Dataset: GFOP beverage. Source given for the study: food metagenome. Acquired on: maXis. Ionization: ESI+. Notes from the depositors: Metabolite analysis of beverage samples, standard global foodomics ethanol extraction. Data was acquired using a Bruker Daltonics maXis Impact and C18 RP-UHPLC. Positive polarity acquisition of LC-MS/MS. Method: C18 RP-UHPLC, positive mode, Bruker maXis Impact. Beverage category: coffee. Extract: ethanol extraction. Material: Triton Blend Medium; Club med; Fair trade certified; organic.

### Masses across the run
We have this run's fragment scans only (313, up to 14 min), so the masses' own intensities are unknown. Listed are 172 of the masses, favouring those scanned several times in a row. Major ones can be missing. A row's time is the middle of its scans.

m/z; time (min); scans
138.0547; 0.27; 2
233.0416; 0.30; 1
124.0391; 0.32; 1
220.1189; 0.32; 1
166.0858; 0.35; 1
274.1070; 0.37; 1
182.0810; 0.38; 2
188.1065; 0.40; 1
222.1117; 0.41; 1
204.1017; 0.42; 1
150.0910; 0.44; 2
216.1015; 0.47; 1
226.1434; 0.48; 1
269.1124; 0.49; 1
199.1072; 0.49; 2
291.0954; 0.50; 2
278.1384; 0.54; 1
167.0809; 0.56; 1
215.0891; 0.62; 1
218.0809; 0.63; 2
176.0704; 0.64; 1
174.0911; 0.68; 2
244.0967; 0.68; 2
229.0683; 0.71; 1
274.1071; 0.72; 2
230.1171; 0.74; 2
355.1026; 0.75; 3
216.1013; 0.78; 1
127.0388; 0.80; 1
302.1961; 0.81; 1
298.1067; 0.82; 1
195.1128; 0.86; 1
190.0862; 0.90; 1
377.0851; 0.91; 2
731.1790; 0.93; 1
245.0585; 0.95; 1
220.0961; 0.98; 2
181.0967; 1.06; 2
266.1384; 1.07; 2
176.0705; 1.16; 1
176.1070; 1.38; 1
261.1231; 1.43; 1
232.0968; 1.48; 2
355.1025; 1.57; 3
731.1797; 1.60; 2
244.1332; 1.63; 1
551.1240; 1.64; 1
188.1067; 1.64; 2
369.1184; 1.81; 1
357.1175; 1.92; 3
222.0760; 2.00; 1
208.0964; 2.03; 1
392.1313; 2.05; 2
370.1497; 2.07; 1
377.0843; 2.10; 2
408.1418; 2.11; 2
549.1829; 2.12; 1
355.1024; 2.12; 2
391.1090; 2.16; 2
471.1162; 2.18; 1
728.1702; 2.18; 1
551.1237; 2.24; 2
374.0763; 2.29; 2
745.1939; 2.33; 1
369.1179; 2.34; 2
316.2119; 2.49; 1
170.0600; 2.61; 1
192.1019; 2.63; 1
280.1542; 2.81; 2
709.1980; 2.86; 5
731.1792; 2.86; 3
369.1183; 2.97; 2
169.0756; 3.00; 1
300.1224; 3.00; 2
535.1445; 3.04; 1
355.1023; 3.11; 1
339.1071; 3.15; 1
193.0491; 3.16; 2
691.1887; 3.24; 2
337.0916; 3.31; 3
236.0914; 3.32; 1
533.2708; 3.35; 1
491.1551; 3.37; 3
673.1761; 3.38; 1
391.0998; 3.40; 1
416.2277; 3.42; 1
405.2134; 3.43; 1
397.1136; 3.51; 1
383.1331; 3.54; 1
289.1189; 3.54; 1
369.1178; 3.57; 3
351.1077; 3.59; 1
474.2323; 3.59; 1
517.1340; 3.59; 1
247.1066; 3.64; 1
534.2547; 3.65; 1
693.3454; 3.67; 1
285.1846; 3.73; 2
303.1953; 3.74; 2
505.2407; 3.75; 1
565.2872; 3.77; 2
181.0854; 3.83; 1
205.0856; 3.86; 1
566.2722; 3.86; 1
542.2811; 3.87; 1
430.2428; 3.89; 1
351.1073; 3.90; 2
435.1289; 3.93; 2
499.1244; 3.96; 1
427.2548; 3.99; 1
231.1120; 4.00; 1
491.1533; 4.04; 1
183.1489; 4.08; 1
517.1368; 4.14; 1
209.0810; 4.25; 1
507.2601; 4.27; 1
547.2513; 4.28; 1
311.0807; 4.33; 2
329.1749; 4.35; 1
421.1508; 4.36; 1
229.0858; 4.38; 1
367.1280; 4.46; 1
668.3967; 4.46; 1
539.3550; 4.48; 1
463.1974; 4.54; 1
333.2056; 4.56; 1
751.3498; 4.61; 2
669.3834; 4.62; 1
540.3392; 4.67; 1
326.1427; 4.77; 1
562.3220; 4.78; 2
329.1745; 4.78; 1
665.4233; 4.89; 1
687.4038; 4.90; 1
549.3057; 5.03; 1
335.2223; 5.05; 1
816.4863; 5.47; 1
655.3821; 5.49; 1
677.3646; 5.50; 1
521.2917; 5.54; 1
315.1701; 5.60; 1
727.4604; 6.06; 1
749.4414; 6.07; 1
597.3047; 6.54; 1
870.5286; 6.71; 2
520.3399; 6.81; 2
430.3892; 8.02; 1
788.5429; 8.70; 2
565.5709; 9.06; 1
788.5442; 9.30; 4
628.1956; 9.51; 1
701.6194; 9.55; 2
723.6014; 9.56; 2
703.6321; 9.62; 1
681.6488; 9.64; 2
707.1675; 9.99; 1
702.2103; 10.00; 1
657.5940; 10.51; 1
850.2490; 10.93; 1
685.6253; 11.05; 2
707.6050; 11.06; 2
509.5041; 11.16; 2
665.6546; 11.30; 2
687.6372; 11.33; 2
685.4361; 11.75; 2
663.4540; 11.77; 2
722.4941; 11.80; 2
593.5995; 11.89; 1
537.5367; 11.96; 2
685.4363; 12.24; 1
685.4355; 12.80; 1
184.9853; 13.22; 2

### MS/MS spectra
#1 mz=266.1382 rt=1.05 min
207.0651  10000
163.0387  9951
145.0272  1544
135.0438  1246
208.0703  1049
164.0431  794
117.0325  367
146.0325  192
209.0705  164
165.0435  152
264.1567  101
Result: C14H20NO4, seen as [M]+. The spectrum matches Caffeoylcholine, C[N+](C)(C)CCOC(=O)C=Cc1ccc(O)c(O)c1 (MSI level 2).
Fragment ions: 207.0651 C11H11O4+ (C3H9N lost) | 163.0387 C9H7O3+ caffeoyl acylium | 145.0272 C9H5O2+ | 135.0438 C8H7O2+ (C6H13NO2 lost) | 117.0325 C8H5O+ (C6H15NO3 lost)

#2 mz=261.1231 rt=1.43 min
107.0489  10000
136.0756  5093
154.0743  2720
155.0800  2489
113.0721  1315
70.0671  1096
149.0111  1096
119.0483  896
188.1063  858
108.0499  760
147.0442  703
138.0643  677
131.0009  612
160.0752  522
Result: [M+H]+ of C14H16N2O3. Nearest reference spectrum cyclo(tyrosyl-prolyl), O=C1C(Cc2ccc(O)cc2)N=C(O)C2CCCN12; the fit is partial, so an isomer is as likely.
Fragment ions: 188.1063 C12H14NO+ (C2H3NO2 lost) | 154.0743 C7H10N2O2+• | 147.0442 C9H7O2+ (C5H10N2O lost) | 136.0756 C8H10NO+ (C6H7NO2 lost) | 119.0483 C8H7O+ (C6H10N2O2 lost) | 107.0489 C7H7O+ (C7H10N2O2 lost)

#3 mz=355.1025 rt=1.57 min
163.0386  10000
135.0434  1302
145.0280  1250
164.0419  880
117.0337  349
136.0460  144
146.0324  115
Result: Level 2: Chlorogenic Acid | C16H18O9 | [M+H]+ | O=C(C=Cc1ccc(O)c(O)c1)OC1CC(O)(C(=O)O)CC(O)C1O The spectrum does not separate it from Cryptochlorogenic acid (O=C(C=Cc1ccc(O)c(O)c1)OC1C(O)CC(O)(C(=O)O)CC1O).
Fragment ions: 163.0386 C9H7O3+ (C7H12O6 lost) | 145.0280 C9H5O2+ | 135.0434 C8H7O2+ | 117.0337 C8H5O+

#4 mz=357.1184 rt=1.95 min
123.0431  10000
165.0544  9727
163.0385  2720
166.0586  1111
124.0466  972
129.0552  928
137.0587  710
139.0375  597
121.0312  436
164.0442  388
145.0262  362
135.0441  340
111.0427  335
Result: Tentatively O=C(CCc1ccc(O)c(O)c1)OC1CC(O)(C(=O)O)CC(O)C1O or a related isomer (C16H20O9, [M+H]+).
Ranked candidates for C16H20O9 [M+H]+: 0.36 O=C(CCc1ccc(O)c(O)c1)OC1CC(O)(C(=O)O)CC(O)C1O | 0.03 O=C(CCc1ccc(O)c(O)c1)OC1C(O)CC(O)(C(=O)O)CC1O (in silico) | 0.61 none of these
Fragment ions: 165.0544 C9H9O3+ (C7H12O6 lost) | 163.0385 C9H7O3+ (C7H14O6 lost) | 137.0587 C8H9O2+ | 129.0552 C6H9O3+ | 123.0431 C7H7O2+

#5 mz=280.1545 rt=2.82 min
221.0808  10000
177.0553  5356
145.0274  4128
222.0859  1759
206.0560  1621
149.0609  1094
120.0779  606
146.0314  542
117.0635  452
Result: [M]+ of C15H22NO4, probably Feruloylcholine, COc1cc(C=CC(=O)OCC[N+](C)(C)C)ccc1O.
Ranked candidates for C15H22NO4 [M]+: 0.77 Feruloylcholine, COc1cc(C=CC(=O)OCC[N+](C)(C)C)ccc1O | 0.05 COc1ccc(C=CC(=O)OCC[N+](C)(C)C)cc1O | 0.18 none of these
Fragment ions: 221.0808 C12H13O4+ (C3H9N lost) | 206.0560 C11H10O4+• | 177.0553 C10H9O3+ feruloyl acylium | 145.0274 C9H5O2+

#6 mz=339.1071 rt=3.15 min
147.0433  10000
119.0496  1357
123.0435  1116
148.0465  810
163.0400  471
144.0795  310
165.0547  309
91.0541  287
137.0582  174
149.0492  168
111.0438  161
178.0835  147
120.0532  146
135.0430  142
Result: Tentatively 4-P-Coumaroylquinic acid, O=C(C=Cc1ccc(O)cc1)OC1C(O)CC(O)(C(=O)O)CC1O or a related isomer (C16H18O8, [M+H]+).
Fragment ions: 147.0433 C9H7O2+ (C7H12O6 lost) | 123.0435 C7H7O2+ | 119.0496 C8H7O+

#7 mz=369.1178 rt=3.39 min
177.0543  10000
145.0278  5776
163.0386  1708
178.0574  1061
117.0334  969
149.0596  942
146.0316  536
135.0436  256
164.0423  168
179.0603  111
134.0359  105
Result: 3-O-Feruloylquinic acid, COc1cc(C=CC(=O)OC2CC(O)(C(=O)O)CC(O)C2O)ccc1O or a close isomer (C17H20O9, [M+H]+).
Ranked candidates for C17H20O9 [M+H]+: 0.35 3-O-Feruloylquinic acid, COc1cc(C=CC(=O)OC2CC(O)(C(=O)O)CC(O)C2O)ccc1O | 0.08 COc1ccc(C=CC(=O)OC2CC(O)(C(=O)O)CC(O)C2O)cc1O | 0.04 4-Feruloylquinic acid, COc1cc(C=CC(=O)OC2C(O)CC(O)(C(=O)O)CC2O)ccc1O | 0.53 none of these
Fragment ions: 177.0543 C10H9O3+ (C7H12O6 lost) | 163.0386 C9H7O3+ | 149.0596 C9H9O2+ | 145.0278 C9H5O2+ | 117.0334 C8H5O+

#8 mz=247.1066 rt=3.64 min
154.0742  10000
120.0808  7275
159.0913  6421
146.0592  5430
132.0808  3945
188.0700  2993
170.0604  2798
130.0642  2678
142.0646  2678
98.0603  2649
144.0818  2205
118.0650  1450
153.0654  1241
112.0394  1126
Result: C13H14N2O3, seen as [M+H]+; assigned to N-Acetyltryptophan, CC(=O)NC(Cc1c[nH]c2ccccc12)C(=O)O.
Ranked candidates for C13H14N2O3 [M+H]+: 0.95 N-Acetyltryptophan, CC(=O)NC(Cc1c[nH]c2ccccc12)C(=O)O | 0.05 none of these
Fragment ions: 188.0700 C11H10NO2+ (C2H5NO lost) | 170.0604 C11H8NO+ (C2H7NO2 lost) | 159.0913 C10H11N2+ tryptophan immonium | 154.0742 C7H10N2O2+• | 153.0654 C7H9N2O2+ (C6H6O lost) | 146.0592 C9H8NO+ (C4H7NO2 lost) | 142.0646 C10H8N+ (C3H7NO3 lost) | 132.0808 C9H10N+ (C4H5NO3 lost) | 130.0642 C9H8N+ indolylmethyl (quinolinium) | 120.0808 C8H10N+ (C5H5NO3 lost) | 118.0650 C8H8N+ (C5H7NO3 lost) | 112.0394 C5H6NO2+ (C8H9NO lost) | 98.0603 C5H8NO+ (C8H7NO2 lost)

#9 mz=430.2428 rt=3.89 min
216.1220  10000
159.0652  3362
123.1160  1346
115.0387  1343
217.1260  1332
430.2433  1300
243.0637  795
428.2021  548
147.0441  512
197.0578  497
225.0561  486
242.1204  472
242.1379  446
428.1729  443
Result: [M+H]+ of C21H35NO8, probably COC(=O)CCC(=O)OCCN1C(C)(C)CC(OC(=O)CCC(=O)OC)CC1(C)C.
Ranked candidates for C21H35NO8 [M+H]+: 0.76 COC(=O)CCC(=O)OCCN1C(C)(C)CC(OC(=O)CCC(=O)OC)CC1(C)C | 0.24 none of these
Fragment ions: 430.2433 precursor | 242.1379 C12H20NO4+ (C9H16O4 lost) | 216.1220 C10H18NO4+ | 159.0652 C7H11O4+ | 147.0441 C9H7O2+ | 123.1160 C9H15+ | 115.0387 C5H7O3+

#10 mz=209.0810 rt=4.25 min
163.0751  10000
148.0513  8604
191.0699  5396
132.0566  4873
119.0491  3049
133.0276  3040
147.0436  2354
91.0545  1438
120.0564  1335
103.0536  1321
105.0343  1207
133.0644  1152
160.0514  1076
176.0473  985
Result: Level 2: 3,4-Dimethoxycinnamic acid | C11H12O4 | [M+H]+ | COc1ccc(C=CC(=O)O)cc1OC.
Fragment ions: 191.0699 C11H11O3+ (H2O lost) | 163.0751 C10H11O2+ (CH2O2 lost) | 160.0514 C10H8O2+• | 148.0513 C9H8O2+• | 147.0436 C9H7O2+ coumaroyl acylium | 133.0644 C9H9O+ (C2H4O3 lost) | 133.0276 C8H5O2+ (C3H8O2 lost) | 132.0566 C9H8O+• | 120.0564 C8H8O+• | 119.0491 C8H7O+ (C3H6O3 lost) | 103.0536 C8H7+ (C3H6O4 lost) | 91.0545 C7H7+ benzyl/tropylium

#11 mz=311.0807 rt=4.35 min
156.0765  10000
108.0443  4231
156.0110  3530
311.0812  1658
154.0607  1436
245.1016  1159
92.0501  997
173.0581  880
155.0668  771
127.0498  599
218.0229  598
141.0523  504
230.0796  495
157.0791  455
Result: [M+H]+ of C12H14N4O4S, probably Sulfadimethoxine, COc1cc(NS(=O)(=O)c2ccc(N)cc2)nc(OC)n1.
Ranked candidates for C12H14N4O4S [M+H]+: 0.79 Sulfadimethoxine, COc1cc(NS(=O)(=O)c2ccc(N)cc2)nc(OC)n1 | 0.09 sulphamoprine, COc1cc(OC)nc(NS(=O)(=O)c2ccc(N)cc2)n1 | 0.05 Sulfadoxine, COc1ncnc(NS(=O)(=O)c2ccc(N)cc2)c1OC | 0.07 none of these
Fragment ions: 311.0812 precursor | 245.1016 C12H13N4O2+ (H2O2S lost) | 218.0229 C6H8N3O4S+ (C6H7N lost) | 156.0765 C6H10N3O2+ (C6H5NO2S lost) | 156.0110 C6H6NO2S+ (C6H9N3O2 lost) | 154.0607 C6H8N3O2+ (C6H7NO2S lost) | 127.0498 C5H7N2O2+ (C7H8N2O2S lost) | 108.0443 C6H6NO+ | 92.0501 C6H6N+

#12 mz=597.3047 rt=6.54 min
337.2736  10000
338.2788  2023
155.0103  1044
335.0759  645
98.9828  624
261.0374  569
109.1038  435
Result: A weak lead: LPI 18:2, C27H49O12P, [M+H]+.
Fragment ions: 337.2736 C21H37O3+ | 155.0103 C3H8O5P+

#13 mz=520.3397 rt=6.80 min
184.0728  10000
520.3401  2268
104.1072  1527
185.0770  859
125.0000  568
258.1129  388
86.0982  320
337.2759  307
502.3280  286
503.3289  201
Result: Lipid: LPC 18:2 (C26H50NO7P, [M+H]+).
Fragment ions: 520.3401 precursor | 184.0728 C5H15NO4P+ | 125.0000 C2H6O4P+ | 104.1072 C5H14NO+

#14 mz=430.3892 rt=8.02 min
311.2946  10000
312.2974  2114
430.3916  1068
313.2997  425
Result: Tentatively bis(2-hydroxyethyl)-methyl-(2-octadecanoyloxyethyl)azanium, CCCCCCCCCCCCCCCCCC(=O)OCC[N+](C)(CCO)CCO or a related isomer (C25H52NO4, [M]+).
Fragment ions: 430.3916 precursor | 311.2946 C20H39O2+ (C5H13NO2 lost)

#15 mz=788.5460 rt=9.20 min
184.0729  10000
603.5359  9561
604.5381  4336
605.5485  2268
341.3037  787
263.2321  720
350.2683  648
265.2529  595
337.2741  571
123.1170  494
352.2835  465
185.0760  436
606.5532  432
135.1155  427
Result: Lipid: PS 36:2 (C42H78NO10P, [M+H]+).
Fragment ions: 605.5485 C39H73O4+ (C3H6NO6P lost) | 603.5359 C39H71O4+ (C3H8NO6P lost) | 352.2835 C21H38NO3+ | 350.2683 C21H36NO3+ | 341.3037 C21H41O3+ | 337.2741 C21H37O3+ | 265.2529 C18H33O+ | 123.1170 C9H15+

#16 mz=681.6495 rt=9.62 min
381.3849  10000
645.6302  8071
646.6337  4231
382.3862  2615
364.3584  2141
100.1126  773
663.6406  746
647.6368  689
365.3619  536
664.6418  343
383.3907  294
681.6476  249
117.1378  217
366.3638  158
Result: Tentatively CCCCCCC(O)CCCCCCCCCCC(=O)NCCCCCCNC(=O)CCCCCCCCCCC(O)CCCCCC or a related isomer (C42H84N2O4, [M+H]+). Likely class: Fatty Acyls.
Fragment ions: 681.6476 precursor | 663.6406 C42H83N2O3+ (H2O lost) | 645.6302 C42H81N2O2+ (2 H2O lost) | 381.3849 C24H49N2O+ | 364.3584 C24H46NO+ | 100.1126 C6H14N+

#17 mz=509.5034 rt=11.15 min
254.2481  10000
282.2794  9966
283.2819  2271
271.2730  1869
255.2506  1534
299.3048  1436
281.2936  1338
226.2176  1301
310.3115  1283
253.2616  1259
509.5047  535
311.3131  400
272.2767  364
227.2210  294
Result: Tentatively N-[2-(tetradecanoylamino)ethyl]hexadecanamide, CCCCCCCCCCCCCCCC(=O)NCCNC(=O)CCCCCCCCCCCCC or a related isomer (C32H64N2O2, [M+H]+).
Fragment ions: 509.5047 precursor | 310.3115 C20H40NO+ (C12H25NO lost) | 299.3048 C18H39N2O+ | 282.2794 C18H36NO+ | 281.2936 C18H37N2+ | 271.2730 C16H35N2O+ | 254.2481 C16H32NO+

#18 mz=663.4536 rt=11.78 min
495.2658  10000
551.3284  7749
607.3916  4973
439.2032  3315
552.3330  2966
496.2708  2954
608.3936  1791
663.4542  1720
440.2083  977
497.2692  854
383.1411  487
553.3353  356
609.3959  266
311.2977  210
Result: [M+H]+ of Tris(2,4-di-tert-butylphenyl)phosphate (C42H63O4P); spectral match. CC(C)(C)c1ccc(OP(=O)(Oc2ccc(C(C)(C)C)cc2C(C)(C)C)Oc2ccc(C(C)(C)C)cc2C(C)(C)C)c(C(C)(C)C)c1.
Fragment ions: 663.4542 precursor | 607.3916 C38H56O4P+ (C4H8 lost) | 551.3284 C34H48O4P+ (C8H16 lost) | 495.2658 C30H40O4P+ (C12H24 lost) | 439.2032 C26H32O4P+ | 383.1411 C22H24O4P+

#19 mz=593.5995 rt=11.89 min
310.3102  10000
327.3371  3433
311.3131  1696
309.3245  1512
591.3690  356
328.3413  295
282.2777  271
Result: [M+H]+ of C38H76N2O2; probably CCCCCCCCCCCCCCCCCC(=O)NCCNC(=O)CCCCCCCCCCCCCCCCC or a near isomer.
Fragment ions: 327.3371 C20H43N2O+ | 310.3102 C20H40NO+ | 309.3245 C20H41N2+

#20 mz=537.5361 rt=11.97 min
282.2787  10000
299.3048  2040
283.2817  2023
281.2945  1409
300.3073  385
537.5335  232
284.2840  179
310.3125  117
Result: Tentatively N-[2-(hexadecanoylamino)ethyl]hexadecanamide, CCCCCCCCCCCCCCCC(=O)NCCNC(=O)CCCCCCCCCCCCCCC or a related isomer (C34H68N2O2, [M+H]+). Likely class: Fatty Acyls.
Fragment ions: 537.5335 precursor | 299.3048 C18H39N2O+ | 282.2787 C18H36NO+ | 281.2945 C18H37N2+

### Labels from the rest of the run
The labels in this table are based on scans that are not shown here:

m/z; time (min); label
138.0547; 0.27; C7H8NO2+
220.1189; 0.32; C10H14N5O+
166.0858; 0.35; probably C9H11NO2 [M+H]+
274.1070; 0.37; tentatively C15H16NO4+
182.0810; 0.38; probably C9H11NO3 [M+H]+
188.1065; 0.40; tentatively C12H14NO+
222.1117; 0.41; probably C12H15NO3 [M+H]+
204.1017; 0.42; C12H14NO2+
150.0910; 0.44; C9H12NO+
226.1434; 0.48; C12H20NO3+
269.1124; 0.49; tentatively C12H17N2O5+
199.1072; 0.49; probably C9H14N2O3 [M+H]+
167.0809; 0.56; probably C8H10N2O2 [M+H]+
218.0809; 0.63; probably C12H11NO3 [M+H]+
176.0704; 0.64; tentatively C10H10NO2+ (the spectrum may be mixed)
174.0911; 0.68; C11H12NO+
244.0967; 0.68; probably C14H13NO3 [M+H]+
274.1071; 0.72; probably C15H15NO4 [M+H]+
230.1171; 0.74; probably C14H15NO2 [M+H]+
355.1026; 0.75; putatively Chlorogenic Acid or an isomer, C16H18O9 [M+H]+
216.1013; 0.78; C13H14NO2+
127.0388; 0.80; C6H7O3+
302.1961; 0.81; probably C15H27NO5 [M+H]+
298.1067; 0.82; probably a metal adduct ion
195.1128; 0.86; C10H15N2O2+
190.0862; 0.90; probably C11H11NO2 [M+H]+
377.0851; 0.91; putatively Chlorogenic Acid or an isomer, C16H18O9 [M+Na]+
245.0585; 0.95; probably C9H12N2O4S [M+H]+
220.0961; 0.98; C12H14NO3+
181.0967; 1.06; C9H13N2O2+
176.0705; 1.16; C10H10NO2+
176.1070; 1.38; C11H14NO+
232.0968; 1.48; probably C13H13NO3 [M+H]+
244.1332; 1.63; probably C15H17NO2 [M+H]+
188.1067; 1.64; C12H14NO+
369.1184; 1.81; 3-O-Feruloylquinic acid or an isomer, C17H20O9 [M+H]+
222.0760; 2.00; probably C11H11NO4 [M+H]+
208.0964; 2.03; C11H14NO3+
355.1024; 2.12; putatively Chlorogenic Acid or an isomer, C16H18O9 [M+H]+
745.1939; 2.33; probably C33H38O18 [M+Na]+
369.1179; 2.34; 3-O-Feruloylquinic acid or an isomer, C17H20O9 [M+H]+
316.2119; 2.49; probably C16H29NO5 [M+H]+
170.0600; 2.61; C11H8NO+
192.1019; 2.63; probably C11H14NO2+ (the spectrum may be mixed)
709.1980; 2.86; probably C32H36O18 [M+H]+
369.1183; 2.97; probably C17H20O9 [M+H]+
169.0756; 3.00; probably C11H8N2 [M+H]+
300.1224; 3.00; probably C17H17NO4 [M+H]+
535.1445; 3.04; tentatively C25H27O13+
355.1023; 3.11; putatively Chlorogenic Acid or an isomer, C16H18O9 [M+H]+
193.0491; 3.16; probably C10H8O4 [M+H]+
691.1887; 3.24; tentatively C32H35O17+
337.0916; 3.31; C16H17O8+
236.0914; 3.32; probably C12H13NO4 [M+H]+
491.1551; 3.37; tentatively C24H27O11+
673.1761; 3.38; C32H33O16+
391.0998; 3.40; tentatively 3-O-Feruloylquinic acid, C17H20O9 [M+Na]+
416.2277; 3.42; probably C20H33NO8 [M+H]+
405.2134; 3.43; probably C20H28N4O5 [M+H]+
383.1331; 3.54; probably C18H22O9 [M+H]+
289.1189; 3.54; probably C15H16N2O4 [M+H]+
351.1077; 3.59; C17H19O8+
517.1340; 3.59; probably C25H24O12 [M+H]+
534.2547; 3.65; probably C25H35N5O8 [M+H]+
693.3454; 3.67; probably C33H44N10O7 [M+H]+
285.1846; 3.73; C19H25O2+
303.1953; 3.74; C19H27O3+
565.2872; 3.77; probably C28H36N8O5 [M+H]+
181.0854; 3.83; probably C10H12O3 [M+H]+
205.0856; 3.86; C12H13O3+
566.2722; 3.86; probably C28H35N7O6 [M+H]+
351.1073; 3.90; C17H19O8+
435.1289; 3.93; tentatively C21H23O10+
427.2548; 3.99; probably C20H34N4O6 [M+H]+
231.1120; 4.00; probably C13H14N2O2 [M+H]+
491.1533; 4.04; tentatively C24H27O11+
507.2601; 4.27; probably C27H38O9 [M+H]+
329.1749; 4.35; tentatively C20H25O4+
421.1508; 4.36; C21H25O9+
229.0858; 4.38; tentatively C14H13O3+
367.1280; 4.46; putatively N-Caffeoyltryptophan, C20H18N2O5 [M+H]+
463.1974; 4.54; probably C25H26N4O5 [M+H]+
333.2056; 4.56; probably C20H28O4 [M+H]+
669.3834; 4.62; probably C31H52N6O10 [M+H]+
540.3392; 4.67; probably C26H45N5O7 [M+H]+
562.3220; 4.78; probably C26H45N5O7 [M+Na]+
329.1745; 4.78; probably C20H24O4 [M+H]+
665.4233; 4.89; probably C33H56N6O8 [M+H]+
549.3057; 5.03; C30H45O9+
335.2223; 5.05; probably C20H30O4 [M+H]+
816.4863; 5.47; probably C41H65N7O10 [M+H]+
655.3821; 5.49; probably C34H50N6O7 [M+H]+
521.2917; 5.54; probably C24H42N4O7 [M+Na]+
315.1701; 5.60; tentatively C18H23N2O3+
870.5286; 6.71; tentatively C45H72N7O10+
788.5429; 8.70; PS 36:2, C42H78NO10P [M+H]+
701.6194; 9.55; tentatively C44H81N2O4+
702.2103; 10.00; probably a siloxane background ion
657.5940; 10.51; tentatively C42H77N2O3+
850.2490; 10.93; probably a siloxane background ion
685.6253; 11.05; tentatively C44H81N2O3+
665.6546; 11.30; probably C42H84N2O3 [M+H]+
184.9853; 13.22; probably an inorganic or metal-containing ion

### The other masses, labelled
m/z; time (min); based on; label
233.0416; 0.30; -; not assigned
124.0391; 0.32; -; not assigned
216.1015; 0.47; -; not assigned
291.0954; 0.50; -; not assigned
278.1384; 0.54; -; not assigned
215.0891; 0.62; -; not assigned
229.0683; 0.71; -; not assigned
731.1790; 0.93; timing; probably [2M+Na]+ of the molecule that gives 377.0851 (putatively Chlorogenic Acid or an isomer)
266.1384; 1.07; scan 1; putatively Caffeoylcholine, C14H20NO4 [M]+
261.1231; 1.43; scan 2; tentatively cyclo(tyrosyl-prolyl) or an isomer, C14H16N2O3 [M+H]+
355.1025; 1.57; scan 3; putatively Chlorogenic Acid or an isomer, C16H18O9 [M+H]+
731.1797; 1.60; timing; probably [2M+Na]+ of the molecule that gives 355.1025 (putatively Chlorogenic Acid or an isomer)
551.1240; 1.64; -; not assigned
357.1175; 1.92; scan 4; tentatively O=C(CCc1ccc(O)c(O)c1)OC1CC(O)(C(=O)O)CC(O)C1O or an isomer, C16H20O9 [M+H]+
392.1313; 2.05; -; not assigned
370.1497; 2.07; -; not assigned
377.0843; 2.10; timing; probably [M+Na]+ of the molecule that gives 355.1024 (putatively Chlorogenic Acid or an isomer)
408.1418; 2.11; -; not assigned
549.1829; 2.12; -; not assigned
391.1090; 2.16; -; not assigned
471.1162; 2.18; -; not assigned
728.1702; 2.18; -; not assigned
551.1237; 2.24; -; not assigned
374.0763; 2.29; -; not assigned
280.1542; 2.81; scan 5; likely Feruloylcholine, C15H22NO4 [M]+
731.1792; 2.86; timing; probably [M+Na]+ of the molecule that gives 709.1980 (C32H36O18)
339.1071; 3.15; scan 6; tentatively 4-P-Coumaroylquinic acid or an isomer, C16H18O8 [M+H]+
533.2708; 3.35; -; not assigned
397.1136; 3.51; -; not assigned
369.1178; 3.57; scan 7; 3-O-Feruloylquinic acid or an isomer, C17H20O9 [M+H]+
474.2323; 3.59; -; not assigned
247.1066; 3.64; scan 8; N-Acetyltryptophan, C13H14N2O3 [M+H]+
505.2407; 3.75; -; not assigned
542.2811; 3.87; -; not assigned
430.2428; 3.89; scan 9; likely COC(=O)CCC(=O)OCCN1C(C)(C)CC(OC(=O)CCC(=O)OC)CC1(C)C, C21H35NO8 [M+H]+, usually a lab contaminant
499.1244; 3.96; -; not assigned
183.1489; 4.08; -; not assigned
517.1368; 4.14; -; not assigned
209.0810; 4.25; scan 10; putatively 3,4-Dimethoxycinnamic acid, C11H12O4 [M+H]+
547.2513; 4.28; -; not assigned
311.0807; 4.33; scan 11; likely Sulfadimethoxine, C12H14N4O4S [M+H]+, often an added standard
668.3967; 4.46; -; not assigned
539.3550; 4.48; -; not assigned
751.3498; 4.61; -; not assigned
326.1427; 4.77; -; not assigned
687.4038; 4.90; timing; probably [M+Na]+ of the molecule that gives 665.4233 (C33H56N6O8)
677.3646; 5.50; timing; probably [M+Na]+ of the molecule that gives 655.3821 (C34H50N6O7)
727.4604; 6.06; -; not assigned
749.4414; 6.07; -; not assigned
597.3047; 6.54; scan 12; tentatively LPI 18:2, C27H49O12P [M+H]+
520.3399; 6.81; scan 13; LPC 18:2, C26H50NO7P [M+H]+
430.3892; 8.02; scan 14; tentatively bis(2-hydroxyethyl)-methyl-(2-octadecanoyloxyethyl)azanium or an isomer, C25H52NO4 [M]+, usually a lab contaminant
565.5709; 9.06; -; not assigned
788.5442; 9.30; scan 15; PS 36:2, C42H78NO10P [M+H]+
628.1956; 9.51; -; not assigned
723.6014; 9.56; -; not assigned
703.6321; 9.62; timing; probably [M+Na]+ of the molecule that gives 681.6488 (C42H84N2O4), usually a lab contaminant
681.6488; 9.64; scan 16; tentatively CCCCCCC(O)CCCCCCCCCCC(=O)NCCCCCCNC(=O)CCCCCCCCCCC(O)CCCCCC or an isomer, C42H84N2O4 [M+H]+, usually a lab contaminant
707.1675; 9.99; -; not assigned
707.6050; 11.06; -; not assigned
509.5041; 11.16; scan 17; tentatively N-[2-(tetradecanoylamino)ethyl]hexadecanamide or an isomer, C32H64N2O2 [M+H]+, usually a lab contaminant
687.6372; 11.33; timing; probably [M+Na]+ of the molecule that gives 665.6546 (C42H84N2O3)
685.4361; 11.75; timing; probably [M+Na]+ of the molecule that gives 663.4540 (putatively Tris(2,4-di-tert-butylphenyl)phosphate), usually a lab contaminant
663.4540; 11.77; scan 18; putatively Tris(2,4-di-tert-butylphenyl)phosphate, C42H63O4P [M+H]+, usually a lab contaminant
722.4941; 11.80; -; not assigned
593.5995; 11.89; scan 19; likely CCCCCCCCCCCCCCCCCC(=O)NCCNC(=O)CCCCCCCCCCCCCCCCC or an isomer, C38H76N2O2 [M+H]+, usually a lab contaminant
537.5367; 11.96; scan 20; tentatively N-[2-(hexadecanoylamino)ethyl]hexadecanamide or an isomer, C34H68N2O2 [M+H]+, usually a lab contaminant
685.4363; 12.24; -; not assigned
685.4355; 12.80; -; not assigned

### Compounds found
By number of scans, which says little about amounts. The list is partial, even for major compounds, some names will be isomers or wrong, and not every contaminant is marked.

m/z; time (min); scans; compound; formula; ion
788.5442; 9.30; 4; PS 36:2; C42H78NO10P; [M+H]+
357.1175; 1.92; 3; tentatively O=C(CCc1ccc(O)c(O)c1)OC1CC(O)(C(=O)O)CC(O)C1O or an isomer; C16H20O9; [M+H]+
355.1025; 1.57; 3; putatively Chlorogenic Acid or an isomer; C16H18O9; [M+H]+
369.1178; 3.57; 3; 3-O-Feruloylquinic acid or an isomer; C17H20O9; [M+H]+
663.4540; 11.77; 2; putatively Tris(2,4-di-tert-butylphenyl)phosphate, usually a lab contaminant; C42H63O4P; [M+H]+
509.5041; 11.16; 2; tentatively N-[2-(tetradecanoylamino)ethyl]hexadecanamide or an isomer, usually a lab contaminant; C32H64N2O2; [M+H]+
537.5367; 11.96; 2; tentatively N-[2-(hexadecanoylamino)ethyl]hexadecanamide or an isomer, usually a lab contaminant; C34H68N2O2; [M+H]+
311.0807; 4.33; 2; likely Sulfadimethoxine, often an added standard; C12H14N4O4S; [M+H]+
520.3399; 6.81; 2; LPC 18:2; C26H50NO7P; [M+H]+
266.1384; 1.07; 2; putatively Caffeoylcholine; C14H20NO4; [M]+
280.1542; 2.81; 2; likely Feruloylcholine; C15H22NO4; [M]+
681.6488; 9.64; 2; tentatively CCCCCCC(O)CCCCCCCCCCC(=O)NCCCCCCNC(=O)CCCCCCCCCCC(O)CCCCCC or an isomer, usually a lab contaminant; C42H84N2O4; [M+H]+
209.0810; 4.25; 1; putatively 3,4-Dimethoxycinnamic acid; C11H12O4; [M+H]+
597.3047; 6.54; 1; tentatively LPI 18:2; C27H49O12P; [M+H]+
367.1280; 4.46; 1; putatively N-Caffeoyltryptophan; C20H18N2O5; [M+H]+
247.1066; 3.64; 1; N-Acetyltryptophan; C13H14N2O3; [M+H]+
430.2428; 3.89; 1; likely COC(=O)CCC(=O)OCCN1C(C)(C)CC(OC(=O)CCC(=O)OC)CC1(C)C, usually a lab contaminant; C21H35NO8; [M+H]+
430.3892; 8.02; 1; tentatively bis(2-hydroxyethyl)-methyl-(2-octadecanoyloxyethyl)azanium or an isomer, usually a lab contaminant; C25H52NO4; [M]+
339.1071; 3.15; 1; tentatively 4-P-Coumaroylquinic acid or an isomer; C16H18O8; [M+H]+
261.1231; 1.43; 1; tentatively cyclo(tyrosyl-prolyl) or an isomer; C14H16N2O3; [M+H]+
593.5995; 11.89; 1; likely CCCCCCCCCCCCCCCCCC(=O)NCCNC(=O)CCCCCCCCCCCCCCCCC or an isomer, usually a lab contaminant; C38H76N2O2; [M+H]+